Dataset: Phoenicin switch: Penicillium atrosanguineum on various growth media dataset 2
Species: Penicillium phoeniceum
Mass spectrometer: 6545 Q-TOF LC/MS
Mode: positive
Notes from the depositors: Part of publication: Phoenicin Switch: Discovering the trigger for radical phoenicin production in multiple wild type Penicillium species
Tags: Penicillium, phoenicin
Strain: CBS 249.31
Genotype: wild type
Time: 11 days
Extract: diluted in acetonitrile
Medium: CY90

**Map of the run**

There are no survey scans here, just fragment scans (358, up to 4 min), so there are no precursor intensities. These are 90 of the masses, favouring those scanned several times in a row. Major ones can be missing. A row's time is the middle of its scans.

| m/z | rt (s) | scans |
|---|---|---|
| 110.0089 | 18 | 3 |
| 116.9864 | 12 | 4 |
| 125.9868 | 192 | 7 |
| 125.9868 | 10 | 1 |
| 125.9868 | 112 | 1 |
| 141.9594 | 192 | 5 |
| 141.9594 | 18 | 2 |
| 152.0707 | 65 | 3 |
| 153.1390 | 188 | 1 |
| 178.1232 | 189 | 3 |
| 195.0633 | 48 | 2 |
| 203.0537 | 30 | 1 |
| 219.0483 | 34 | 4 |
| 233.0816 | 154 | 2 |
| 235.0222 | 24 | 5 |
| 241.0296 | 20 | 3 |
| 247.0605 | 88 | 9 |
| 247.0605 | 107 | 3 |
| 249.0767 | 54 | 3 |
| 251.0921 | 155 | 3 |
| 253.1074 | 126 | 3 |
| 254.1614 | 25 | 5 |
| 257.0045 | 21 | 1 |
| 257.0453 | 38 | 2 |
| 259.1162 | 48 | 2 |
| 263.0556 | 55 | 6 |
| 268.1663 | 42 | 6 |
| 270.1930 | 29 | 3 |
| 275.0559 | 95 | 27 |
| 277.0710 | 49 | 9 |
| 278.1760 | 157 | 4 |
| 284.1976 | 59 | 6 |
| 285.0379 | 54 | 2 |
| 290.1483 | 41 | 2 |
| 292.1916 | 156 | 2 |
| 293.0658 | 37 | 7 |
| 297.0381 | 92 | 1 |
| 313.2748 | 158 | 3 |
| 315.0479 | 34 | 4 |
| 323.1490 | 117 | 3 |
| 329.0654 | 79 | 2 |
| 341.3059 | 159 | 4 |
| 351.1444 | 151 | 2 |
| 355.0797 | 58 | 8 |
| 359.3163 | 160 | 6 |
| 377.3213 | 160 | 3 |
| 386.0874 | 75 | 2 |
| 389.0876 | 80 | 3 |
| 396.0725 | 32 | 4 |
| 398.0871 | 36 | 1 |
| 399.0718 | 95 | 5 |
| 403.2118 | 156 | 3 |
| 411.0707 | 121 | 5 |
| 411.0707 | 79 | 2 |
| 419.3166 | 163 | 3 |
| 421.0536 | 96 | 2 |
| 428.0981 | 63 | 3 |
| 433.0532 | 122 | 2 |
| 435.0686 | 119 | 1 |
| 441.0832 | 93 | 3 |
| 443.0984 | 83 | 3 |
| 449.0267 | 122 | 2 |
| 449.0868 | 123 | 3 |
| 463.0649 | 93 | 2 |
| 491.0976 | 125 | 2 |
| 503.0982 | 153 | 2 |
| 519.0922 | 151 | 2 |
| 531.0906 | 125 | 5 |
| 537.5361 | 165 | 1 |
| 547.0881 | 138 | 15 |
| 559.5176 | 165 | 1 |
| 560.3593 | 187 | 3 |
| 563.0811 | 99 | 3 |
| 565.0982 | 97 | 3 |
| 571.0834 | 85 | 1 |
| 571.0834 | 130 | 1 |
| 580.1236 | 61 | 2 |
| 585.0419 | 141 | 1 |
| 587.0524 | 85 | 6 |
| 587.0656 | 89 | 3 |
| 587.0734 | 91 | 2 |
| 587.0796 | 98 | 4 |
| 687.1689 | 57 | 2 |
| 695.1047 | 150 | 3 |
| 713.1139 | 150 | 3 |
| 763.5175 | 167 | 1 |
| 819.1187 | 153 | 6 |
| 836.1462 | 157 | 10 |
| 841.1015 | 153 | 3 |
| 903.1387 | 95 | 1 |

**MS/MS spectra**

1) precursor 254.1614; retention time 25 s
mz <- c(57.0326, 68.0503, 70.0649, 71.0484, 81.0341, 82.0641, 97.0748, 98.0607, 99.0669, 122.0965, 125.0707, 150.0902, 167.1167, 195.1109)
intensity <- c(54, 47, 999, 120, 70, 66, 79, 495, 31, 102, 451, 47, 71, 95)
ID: Tentatively Verpacamide A, NC(N)=NCCCC1NC(=O)C2CCCN2C1=O or a related isomer (C11H19N5O2, [M+H]+). Likely class: Carboxylic acids and derivatives.
Peak assignments: 57.0326 C3H5O+ | 68.0503 C4H6N+ | 70.0649 C4H8N+ | 71.0484 C4H7O+ | 81.0341 C5H5O+ | 82.0641 C5H8N+ | 97.0748 C5H9N2+ | 98.0607 C5H8NO+ | 122.0965 C8H12N+ | 125.0707 C6H9N2O+ | 150.0902 C9H12NO+ | 167.1167 C9H15N2O+

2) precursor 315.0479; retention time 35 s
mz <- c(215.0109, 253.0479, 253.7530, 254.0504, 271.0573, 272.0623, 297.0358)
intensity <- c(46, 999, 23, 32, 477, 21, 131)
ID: Likely formula C14H12O7 ([M+Na]+, ion C14H12NaO7+). Another ion of the same compound would help confirm this.
Peak assignments: 253.0479 C13H10NaO4+ | 271.0573 C13H12NaO5+ | 297.0358 C14H10NaO6+

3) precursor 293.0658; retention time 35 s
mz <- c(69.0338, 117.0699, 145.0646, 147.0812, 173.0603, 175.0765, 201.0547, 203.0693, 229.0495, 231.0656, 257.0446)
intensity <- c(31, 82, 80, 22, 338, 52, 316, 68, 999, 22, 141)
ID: Comes out with scan 2, and together they fit one molecule, C14H12O7, as [M+Na]+ there and [M+H]+ here. The ion is then C14H13O7+.
Peak assignments: 117.0699 C9H9+ | 145.0646 C10H9O+ | 173.0603 C11H9O2+ | 175.0765 C11H11O2+ | 201.0547 C12H9O3+ | 203.0693 C12H11O3+ | 229.0495 C13H9O4+ | 257.0446 C14H9O5+

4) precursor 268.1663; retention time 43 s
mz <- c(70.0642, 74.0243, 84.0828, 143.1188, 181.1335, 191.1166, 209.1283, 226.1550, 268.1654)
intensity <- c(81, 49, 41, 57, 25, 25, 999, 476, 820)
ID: Likely formula C13H21N3O3 ([M+H]+, ion C13H22N3O3+). Likely class: Carboxylic acids and derivatives.
Peak assignments: 70.0642 C4H8N+ | 74.0243 C2H4NO2+ | 143.1188 C7H15N2O+ | 209.1283 C11H17N2O2+ | 226.1550 C11H20N3O2+ | 268.1654 C13H22N3O3+ (precursor)
Ranked candidates for C13H21N3O3 [M+H]+: CC(=O)NCCCCC1NC(=O)C2CCCN2C1=O (in silico) (21%) | something else (79%)

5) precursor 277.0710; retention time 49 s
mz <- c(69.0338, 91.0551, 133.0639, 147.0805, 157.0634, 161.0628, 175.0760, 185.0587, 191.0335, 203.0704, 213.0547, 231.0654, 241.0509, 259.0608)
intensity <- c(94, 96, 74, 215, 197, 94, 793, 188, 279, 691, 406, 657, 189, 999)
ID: Likely formula C14H12O6 ([M+H]+, ion C14H13O6+).
Peak assignments: 69.0338 C4H5O+ | 91.0551 C7H7+ | 133.0639 C9H9O+ | 147.0805 C10H11O+ | 157.0634 C11H9O+ | 175.0760 C11H11O2+ | 185.0587 C12H9O2+ | 191.0335 C10H7O4+ | 203.0704 C12H11O3+ | 213.0547 C13H9O3+ | 231.0654 C13H11O4+ | 241.0509 C14H9O4+ | 259.0608 C14H11O5+

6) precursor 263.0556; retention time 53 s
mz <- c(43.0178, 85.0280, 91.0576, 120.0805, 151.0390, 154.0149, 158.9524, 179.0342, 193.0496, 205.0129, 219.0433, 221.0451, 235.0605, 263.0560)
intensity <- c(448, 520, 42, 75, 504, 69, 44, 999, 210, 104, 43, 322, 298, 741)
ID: Likely formula C13H10O6 ([M+H]+, ion C13H11O6+).
Peak assignments: 43.0178 C2H3O+ | 85.0280 C4H5O2+ | 151.0390 C8H7O3+ | 179.0342 C9H7O4+ | 193.0496 C10H9O4+ | 221.0451 C11H9O5+ | 235.0605 C12H11O5+ | 263.0560 C13H11O6+ (precursor)
Ranked candidates for C13H10O6 [M+H]+: CC1=CC(=O)C(=Cc2c(O)cc(C)oc2=O)C(=O)O1 (34%) | Erubescenschromone A, CC1=CC(=O)C2(COc3cc(O)c(O)cc3C2=O)O1 (6%) | something else (60%)

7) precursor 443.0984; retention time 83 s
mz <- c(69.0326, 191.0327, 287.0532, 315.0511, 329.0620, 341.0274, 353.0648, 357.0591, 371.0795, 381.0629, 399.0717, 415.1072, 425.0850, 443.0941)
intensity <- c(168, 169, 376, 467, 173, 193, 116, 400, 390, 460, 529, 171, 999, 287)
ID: Likely formula C22H18O10 ([M+H]+, ion C22H19O10+).
Peak assignments: 69.0326 C4H5O+ | 191.0327 C10H7O4+ | 287.0532 C15H11O6+ | 315.0511 C16H11O7+ | 329.0620 C17H13O7+ | 341.0274 C17H9O8+ | 353.0648 C19H13O7+ | 357.0591 C18H13O8+ | 371.0795 C19H15O8+ | 381.0629 C20H13O8+ | 399.0717 C20H15O9+ | 425.0850 C22H17O9+ | 443.0941 C22H19O10+ (precursor)

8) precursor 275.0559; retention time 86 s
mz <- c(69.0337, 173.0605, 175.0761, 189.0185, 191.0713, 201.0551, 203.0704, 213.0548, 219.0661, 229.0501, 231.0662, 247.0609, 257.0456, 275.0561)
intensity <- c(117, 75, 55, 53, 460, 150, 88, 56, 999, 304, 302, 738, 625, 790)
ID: Likely formula C14H10O6 ([M+H]+, ion C14H11O6+).
Peak assignments: 69.0337 C4H5O+ | 173.0605 C11H9O2+ | 175.0761 C11H11O2+ | 191.0713 C11H11O3+ | 201.0551 C12H9O3+ | 203.0704 C12H11O3+ | 213.0548 C13H9O3+ | 219.0661 C12H11O4+ | 229.0501 C13H9O4+ | 231.0662 C13H11O4+ | 247.0609 C13H11O5+ | 257.0456 C14H9O5+ | 275.0561 C14H11O6+ (precursor)
Ranked candidates for C14H10O6 [M+H]+: 3,4,8,9-tetrahydroxy-1-methylbenzo[c]chromen-6-one, Cc1cc(O)c(O)c2oc(=O)c3cc(O)c(O)cc3c12 (6%) | 3,4,9,10-tetrahydroxy-8-methylbenzo[c]chromen-6-one, Cc1cc2c(=O)oc3c(O)c(O)ccc3c2c(O)c1O (4%) | 1,2,3-trihydroxy-6-methoxyxanthen-9-one, COc1ccc2c(=O)c3c(O)c(O)c(O)cc3oc2c1 (4%) | something else (86%)

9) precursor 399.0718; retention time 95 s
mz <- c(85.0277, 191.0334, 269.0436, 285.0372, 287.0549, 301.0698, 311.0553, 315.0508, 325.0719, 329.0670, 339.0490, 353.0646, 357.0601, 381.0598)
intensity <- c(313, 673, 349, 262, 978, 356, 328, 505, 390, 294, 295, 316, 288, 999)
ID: Likely formula C20H14O9 ([M+H]+, ion C20H15O9+).
Peak assignments: 85.0277 C4H5O2+ | 191.0334 C10H7O4+ | 269.0436 C15H9O5+ | 285.0372 C15H9O6+ | 287.0549 C15H11O6+ | 301.0698 C16H13O6+ | 311.0553 C17H11O6+ | 315.0508 C16H11O7+ | 325.0719 C18H13O6+ | 329.0670 C17H13O7+ | 339.0490 C18H11O7+ | 353.0646 C19H13O7+ | 357.0601 C18H13O8+ | 381.0598 C20H13O8+

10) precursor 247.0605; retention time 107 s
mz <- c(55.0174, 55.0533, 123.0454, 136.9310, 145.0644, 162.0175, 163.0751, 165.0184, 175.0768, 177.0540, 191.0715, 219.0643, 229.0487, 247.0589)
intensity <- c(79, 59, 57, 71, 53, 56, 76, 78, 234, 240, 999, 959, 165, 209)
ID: Likely formula C13H10O5 ([M+H]+, ion C13H11O5+).
Peak assignments: 55.0174 C3H3O+ | 123.0454 C7H7O2+ | 145.0644 C10H9O+ | 163.0751 C10H11O2+ | 165.0184 C8H5O4+ | 175.0768 C11H11O2+ | 177.0540 C10H9O3+ | 191.0715 C11H11O3+ | 219.0643 C12H11O4+ | 229.0487 C13H9O4+ | 247.0589 C13H11O5+ (precursor)
Ranked candidates for C13H10O5 [M+H]+: 6,7-dihydroxy-3,8-dimethylpyrano[4,3-b][1]benzofuran-1-one, Cc1cc2oc3c(O)c(O)c(C)cc3c2c(=O)o1 (15%) | 7,8-dihydroxy-3,9-dimethylpyrano[4,3-b][1]benzofuran-1-one, Cc1cc2oc3cc(O)c(O)c(C)c3c2c(=O)o1 (6%) | 8,9-dihydroxy-3,7-dimethylpyrano[4,3-b][1]benzofuran-1-one, Cc1cc2oc3cc(C)c(O)c(O)c3c2c(=O)o1 (5%) | Citromycin, Cc1cc(=O)c2c(o1)-c1cc(O)c(O)cc1OC2 (4%) | CC=Cc1cc2cc(C=O)c(O)c(O)c2c(=O)o1 (in silico) (4%) | something else (66%)

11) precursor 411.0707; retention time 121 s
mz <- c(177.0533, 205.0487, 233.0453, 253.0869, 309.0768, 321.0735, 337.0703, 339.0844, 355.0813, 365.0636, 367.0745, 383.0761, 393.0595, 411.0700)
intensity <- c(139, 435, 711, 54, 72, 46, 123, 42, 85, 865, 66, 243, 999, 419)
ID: Likely formula C21H14O9 ([M+H]+, ion C21H15O9+).
Peak assignments: 177.0533 C10H9O3+ | 205.0487 C11H9O4+ | 233.0453 C12H9O5+ | 309.0768 C18H13O5+ | 321.0735 C19H13O5+ | 337.0703 C19H13O6+ | 339.0844 C19H15O6+ | 355.0813 C19H15O7+ | 365.0636 C20H13O7+ | 383.0761 C20H15O8+ | 393.0595 C21H13O8+ | 411.0700 C21H15O9+ (precursor)

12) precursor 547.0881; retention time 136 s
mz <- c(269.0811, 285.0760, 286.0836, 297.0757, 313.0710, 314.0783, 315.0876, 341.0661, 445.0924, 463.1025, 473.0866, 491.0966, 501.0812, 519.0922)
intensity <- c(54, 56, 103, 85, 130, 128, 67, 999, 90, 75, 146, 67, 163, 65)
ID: Likely formula C28H18O12 ([M+H]+, ion C28H19O12+).
Peak assignments: 269.0811 C16H13O4+ | 285.0760 C16H13O5+ | 297.0757 C17H13O5+ | 313.0710 C17H13O6+ | 341.0661 C18H13O7+ | 445.0924 C25H17O8+ | 463.1025 C25H19O9+ | 473.0866 C26H17O9+ | 491.0966 C26H19O10+ | 501.0812 C27H17O10+ | 519.0922 C27H19O11+

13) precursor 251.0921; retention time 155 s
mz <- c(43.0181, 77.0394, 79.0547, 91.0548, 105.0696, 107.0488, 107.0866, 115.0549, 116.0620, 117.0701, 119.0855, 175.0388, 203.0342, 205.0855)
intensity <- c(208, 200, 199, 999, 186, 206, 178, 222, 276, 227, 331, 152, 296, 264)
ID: Citrinin, CC1=C2C(=COC(C)C2C)C(O)=C(C(=O)O)C1=O; C13H14O5, [M+H]+. No standard was run. Likely class: Benzopyrans.
Peak assignments: 43.0181 C2H3O+ | 77.0394 C6H5+ | 79.0547 C6H7+ | 91.0548 C7H7+ | 105.0696 C8H9+ | 107.0488 C7H7O+ | 107.0866 C8H11+ | 115.0549 C9H7+ | 117.0701 C9H9+ | 119.0855 C9H11+ | 175.0388 C10H7O3+ | 203.0342 C11H7O4+ | 205.0855 C12H13O3+
Ranked candidates for C13H14O5 [M+H]+: Citrinin, CC1=C2C(=COC(C)C2C)C(O)=C(C(=O)O)C1=O (98%) | something else (2%)

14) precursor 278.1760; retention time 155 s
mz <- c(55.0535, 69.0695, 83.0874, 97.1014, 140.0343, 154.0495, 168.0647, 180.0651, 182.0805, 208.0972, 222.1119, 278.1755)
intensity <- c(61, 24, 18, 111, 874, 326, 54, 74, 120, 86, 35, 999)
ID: Formula C16H23NO3, ion [M+H]+. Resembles 2-hydroxy-6,6a,8,10-tetramethyl-6,7,8,9,10,10a-hexahydroisochromeno[4,3-c]pyridin-1-one (CC1CC(C)C2c3c(ccn(O)c3=O)OC(C)C2(C)C1) but not peak for peak; possibly an isomer. Class: Benzopyrans.
Peak assignments: 140.0343 C6H6NO3+ | 154.0495 C7H8NO3+ | 168.0647 C8H10NO3+ | 180.0651 C9H10NO3+ | 182.0805 C9H12NO3+ | 208.0972 C11H14NO3+ | 222.1119 C12H16NO3+ | 278.1755 C16H24NO3+ (precursor)

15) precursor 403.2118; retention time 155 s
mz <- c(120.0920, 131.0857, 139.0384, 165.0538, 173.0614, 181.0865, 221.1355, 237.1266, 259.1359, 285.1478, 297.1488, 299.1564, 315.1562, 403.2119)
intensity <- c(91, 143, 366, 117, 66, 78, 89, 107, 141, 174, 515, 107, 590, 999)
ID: Formula C23H30O6, ion [M+H]+. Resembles Citreoviridin (COc1cc(=O)oc(C=CC=CC=CC(C)=CC2(C)OC(C)C(C)(O)C2O)c1C) but not peak for peak; possibly an isomer. Could also be Citreoviridin 1b (COc1cc(C=CC=CC=CC(C)=CC2(C)OC(C)C(C)(O)C2O)oc(=O)c1C). Compound class: Organoheterocyclic compounds > Pyrans.
Peak assignments: 139.0384 C7H7O3+ | 285.1478 C18H21O3+ | 297.1488 C19H21O3+ | 315.1562 C19H23O4+ | 403.2119 C23H31O6+ (precursor)

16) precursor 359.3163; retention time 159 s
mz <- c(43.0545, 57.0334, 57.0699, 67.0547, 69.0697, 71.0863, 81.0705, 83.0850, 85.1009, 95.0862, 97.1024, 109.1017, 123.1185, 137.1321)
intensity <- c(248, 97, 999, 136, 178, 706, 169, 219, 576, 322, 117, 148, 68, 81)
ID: MG 18:0, C21H42O4, [M+H]+ (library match). Compound class: monoacylglycerol.
Peak assignments: 57.0334 C3H5O+ | 57.0699 C4H9+ | 67.0547 C5H7+ | 69.0697 C5H9+ | 71.0863 C5H11+ | 81.0705 C6H9+ | 83.0850 C6H11+ | 85.1009 C6H13+ | 95.0862 C7H11+ | 97.1024 C7H13+ | 109.1017 C8H13+ | 137.1321 C10H17+

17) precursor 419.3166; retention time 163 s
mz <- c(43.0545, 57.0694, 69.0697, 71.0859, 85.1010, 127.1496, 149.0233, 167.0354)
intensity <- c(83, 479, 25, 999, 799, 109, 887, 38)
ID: Likely Diisononyl phthalate, CC(C)CCCCCCOC(=O)c1ccccc1C(=O)OCCCCCCC(C)C or a close isomer (C26H42O4, [M+H]+). Likely class: Benzene and substituted derivatives. A better scan would help confirm this.
Peak assignments: 43.0545 C3H7+ | 57.0694 C4H9+ | 71.0859 C5H11+ | 85.1010 C6H13+ | 127.1496 C9H19+ | 149.0233 C8H5O3+

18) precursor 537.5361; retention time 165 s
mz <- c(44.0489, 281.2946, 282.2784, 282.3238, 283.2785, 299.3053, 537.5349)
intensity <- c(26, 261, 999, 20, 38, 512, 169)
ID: Likely N-[2-(hexadecanoylamino)ethyl]hexadecanamide, CCCCCCCCCCCCCCCC(=O)NCCNC(=O)CCCCCCCCCCCCCCC or a close isomer (C34H68N2O2, [M+H]+). Likely class: Fatty Acyls.
Peak assignments: 281.2946 C18H37N2+ | 282.2784 C18H36NO+ | 299.3053 C18H39N2O+ | 537.5349 C34H69N2O2+ (precursor)

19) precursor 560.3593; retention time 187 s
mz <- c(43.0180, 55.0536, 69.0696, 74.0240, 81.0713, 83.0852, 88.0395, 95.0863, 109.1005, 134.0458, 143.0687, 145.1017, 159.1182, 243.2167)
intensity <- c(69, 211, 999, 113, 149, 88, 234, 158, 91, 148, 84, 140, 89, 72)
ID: Likely formula C32H49NO7 ([M+H]+, ion C32H50NO7+). Likely class: Steroids and steroid derivatives.
Peak assignments: 43.0180 C2H3O+ | 55.0536 C4H7+ | 69.0696 C5H9+ | 74.0240 C2H4NO2+ | 81.0713 C6H9+ | 83.0852 C6H11+ | 88.0395 C3H6NO2+ | 95.0863 C7H11+ | 109.1005 C8H13+ | 134.0458 C4H8NO4+ | 143.0687 C7H11O3+ | 145.1017 C11H13+ | 159.1182 C12H15+

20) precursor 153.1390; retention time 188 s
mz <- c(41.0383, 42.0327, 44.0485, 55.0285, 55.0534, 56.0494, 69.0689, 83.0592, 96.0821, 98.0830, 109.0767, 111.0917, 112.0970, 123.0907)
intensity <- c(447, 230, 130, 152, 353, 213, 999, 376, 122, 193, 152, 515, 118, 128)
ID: Tentative: 1,8-Diazabicyclo[5.4.0]undec-7-ene (C9H16N2, [M+H]+), C1CCC2=NCCCN2CC1, or a close isomer. (Organoheterocyclic compounds > Azepanes).
Peak assignments: 41.0383 C3H5+ | 42.0327 C2H4N+ | 44.0485 C2H6N+ | 55.0534 C4H7+ | 56.0494 C3H6N+ | 69.0689 C5H9+ | 83.0592 C4H7N2+ | 96.0821 C6H10N+ | 109.0767 C6H9N2+ | 111.0917 C6H11N2+ | 123.0907 C7H11N2+

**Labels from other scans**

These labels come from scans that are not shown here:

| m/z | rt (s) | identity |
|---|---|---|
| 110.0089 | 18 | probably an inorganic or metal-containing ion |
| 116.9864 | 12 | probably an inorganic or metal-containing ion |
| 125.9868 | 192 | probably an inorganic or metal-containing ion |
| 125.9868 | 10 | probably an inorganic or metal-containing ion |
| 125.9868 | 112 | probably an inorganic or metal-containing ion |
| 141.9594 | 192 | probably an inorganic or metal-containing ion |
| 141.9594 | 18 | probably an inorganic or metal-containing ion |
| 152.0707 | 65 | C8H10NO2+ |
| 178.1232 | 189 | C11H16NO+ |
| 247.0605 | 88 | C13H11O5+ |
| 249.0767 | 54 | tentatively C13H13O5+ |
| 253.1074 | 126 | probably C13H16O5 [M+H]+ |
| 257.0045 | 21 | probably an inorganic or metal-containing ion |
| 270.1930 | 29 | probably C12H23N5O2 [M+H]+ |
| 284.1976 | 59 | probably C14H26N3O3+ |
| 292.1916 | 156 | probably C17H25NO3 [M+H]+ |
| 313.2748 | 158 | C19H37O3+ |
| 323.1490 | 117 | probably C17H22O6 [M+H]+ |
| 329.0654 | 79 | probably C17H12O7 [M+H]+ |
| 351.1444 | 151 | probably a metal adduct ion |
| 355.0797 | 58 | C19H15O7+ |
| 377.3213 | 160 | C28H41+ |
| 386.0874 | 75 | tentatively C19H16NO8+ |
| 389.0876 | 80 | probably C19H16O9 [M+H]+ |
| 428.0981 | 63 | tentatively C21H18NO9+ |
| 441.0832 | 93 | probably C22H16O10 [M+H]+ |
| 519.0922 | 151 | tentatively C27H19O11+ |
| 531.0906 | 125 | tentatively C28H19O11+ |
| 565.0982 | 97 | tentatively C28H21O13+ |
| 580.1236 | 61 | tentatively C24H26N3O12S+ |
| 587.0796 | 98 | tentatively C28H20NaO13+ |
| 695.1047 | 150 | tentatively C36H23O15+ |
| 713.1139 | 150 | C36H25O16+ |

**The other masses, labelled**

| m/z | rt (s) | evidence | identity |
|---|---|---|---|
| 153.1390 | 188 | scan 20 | tentatively 1,8-Diazabicyclo[5.4.0]undec-7-ene or an isomer, C9H16N2 [M+H]+, usually a lab contaminant |
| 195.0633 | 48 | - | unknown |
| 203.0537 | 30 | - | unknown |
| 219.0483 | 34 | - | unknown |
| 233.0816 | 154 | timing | probably [M+H-H2O]+ of the molecule that gives 251.0921 (Citrinin) |
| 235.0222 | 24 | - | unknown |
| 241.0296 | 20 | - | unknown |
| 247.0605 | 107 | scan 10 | probably C13H10O5 [M+H]+ |
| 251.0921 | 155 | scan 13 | Citrinin, C13H14O5 [M+H]+ |
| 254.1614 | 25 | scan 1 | tentatively Verpacamide A or an isomer, C11H19N5O2 [M+H]+ |
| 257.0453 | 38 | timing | probably [M+H-2H2O]+ of the molecule that gives 293.0658 (C14H12O7) |
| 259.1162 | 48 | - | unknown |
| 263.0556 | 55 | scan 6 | probably C13H10O6 [M+H]+ |
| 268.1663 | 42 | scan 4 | probably C13H21N3O3 [M+H]+ |
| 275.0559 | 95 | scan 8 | probably C14H10O6 [M+H]+ |
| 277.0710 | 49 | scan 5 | probably C14H12O6 [M+H]+ |
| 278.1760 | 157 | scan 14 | tentatively 2-hydroxy-6,6a,8,10-tetramethyl-6,7,8,9,10,10a-hexahydroisochromeno[4,3-c]pyridin-1-one or an isomer, C16H23NO3 [M+H]+ |
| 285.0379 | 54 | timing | probably [M+Na]+ of the molecule that gives 263.0556 (C13H10O6) |
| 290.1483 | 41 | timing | probably [M+Na]+ of the molecule that gives 268.1663 (C13H21N3O3) |
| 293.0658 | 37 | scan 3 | probably C14H12O7 [M+H]+ |
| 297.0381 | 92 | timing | probably [M+Na]+ of the molecule that gives 275.0559 (C14H10O6) |
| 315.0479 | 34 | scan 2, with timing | probably [M+Na]+ of the molecule that gives 293.0658 (C14H12O7) |
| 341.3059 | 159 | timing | probably [M+H-H2O]+ of the molecule that gives 359.3163 (putatively MG 18:0) |
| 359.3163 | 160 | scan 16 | putatively MG 18:0, C21H42O4 [M+H]+ |
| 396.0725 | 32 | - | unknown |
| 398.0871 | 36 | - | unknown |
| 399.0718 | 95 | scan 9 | probably C20H14O9 [M+H]+ |
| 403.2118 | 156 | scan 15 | tentatively Citreoviridin or an isomer, C23H30O6 [M+H]+ |
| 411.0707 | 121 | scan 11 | probably C21H14O9 [M+H]+ |
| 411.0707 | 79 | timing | probably [M+Na]+ of the molecule that gives 389.0876 (C19H16O9) |
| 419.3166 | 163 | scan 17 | likely Diisononyl phthalate or an isomer, C26H42O4 [M+H]+, usually a lab contaminant |
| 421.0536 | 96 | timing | probably [M+Na]+ of the molecule that gives 399.0718 (C20H14O9) |
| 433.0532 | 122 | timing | probably [M+Na]+ of the molecule that gives 411.0707 (C21H14O9) |
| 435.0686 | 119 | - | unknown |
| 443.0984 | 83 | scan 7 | probably C22H18O10 [M+H]+ |
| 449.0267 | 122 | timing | probably [M+K]+ of the molecule that gives 411.0707 (C21H14O9) |
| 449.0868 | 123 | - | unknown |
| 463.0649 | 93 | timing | probably [M+Na]+ of the molecule that gives 441.0832 (C22H16O10) |
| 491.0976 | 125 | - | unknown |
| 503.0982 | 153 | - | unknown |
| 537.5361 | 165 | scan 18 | likely N-[2-(hexadecanoylamino)ethyl]hexadecanamide or an isomer, C34H68N2O2 [M+H]+, usually a lab contaminant |
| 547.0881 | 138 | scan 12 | probably C28H18O12 [M+H]+ |
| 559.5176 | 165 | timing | probably [M+Na]+ of the molecule that gives 537.5361 (likely N-[2-(hexadecanoylamino)ethyl]hexadecanamide or an isomer), usually a lab contaminant |
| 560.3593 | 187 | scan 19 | probably C32H49NO7 [M+H]+ |
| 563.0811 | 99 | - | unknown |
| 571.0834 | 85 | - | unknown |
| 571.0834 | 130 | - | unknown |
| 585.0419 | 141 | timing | probably [M+K]+ of the molecule that gives 547.0881 (C28H18O12) |
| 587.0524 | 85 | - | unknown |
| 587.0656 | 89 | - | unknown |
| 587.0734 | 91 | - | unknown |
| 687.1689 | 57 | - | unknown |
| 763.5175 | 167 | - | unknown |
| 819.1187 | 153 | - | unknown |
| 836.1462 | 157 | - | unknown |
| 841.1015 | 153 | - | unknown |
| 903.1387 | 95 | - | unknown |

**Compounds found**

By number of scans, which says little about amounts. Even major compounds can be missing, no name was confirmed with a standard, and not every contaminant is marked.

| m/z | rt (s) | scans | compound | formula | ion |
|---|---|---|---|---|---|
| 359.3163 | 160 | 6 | putatively MG 18:0 | C21H42O4 | [M+H]+ |
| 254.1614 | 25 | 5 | tentatively Verpacamide A or an isomer | C11H19N5O2 | [M+H]+ |
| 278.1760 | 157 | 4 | tentatively 2-hydroxy-6,6a,8,10-tetramethyl-6,7,8,9,10,10a-hexahydroisochromeno[4,3-c]pyridin-1-one or an isomer | C16H23NO3 | [M+H]+ |
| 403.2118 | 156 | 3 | tentatively Citreoviridin or an isomer | C23H30O6 | [M+H]+ |
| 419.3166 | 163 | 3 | likely Diisononyl phthalate or an isomer, usually a lab contaminant | C26H42O4 | [M+H]+ |
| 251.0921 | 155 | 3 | Citrinin | C13H14O5 | [M+H]+ |
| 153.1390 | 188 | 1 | tentatively 1,8-Diazabicyclo[5.4.0]undec-7-ene or an isomer, usually a lab contaminant | C9H16N2 | [M+H]+ |
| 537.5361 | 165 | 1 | likely N-[2-(hexadecanoylamino)ethyl]hexadecanamide or an isomer, usually a lab contaminant | C34H68N2O2 | [M+H]+ |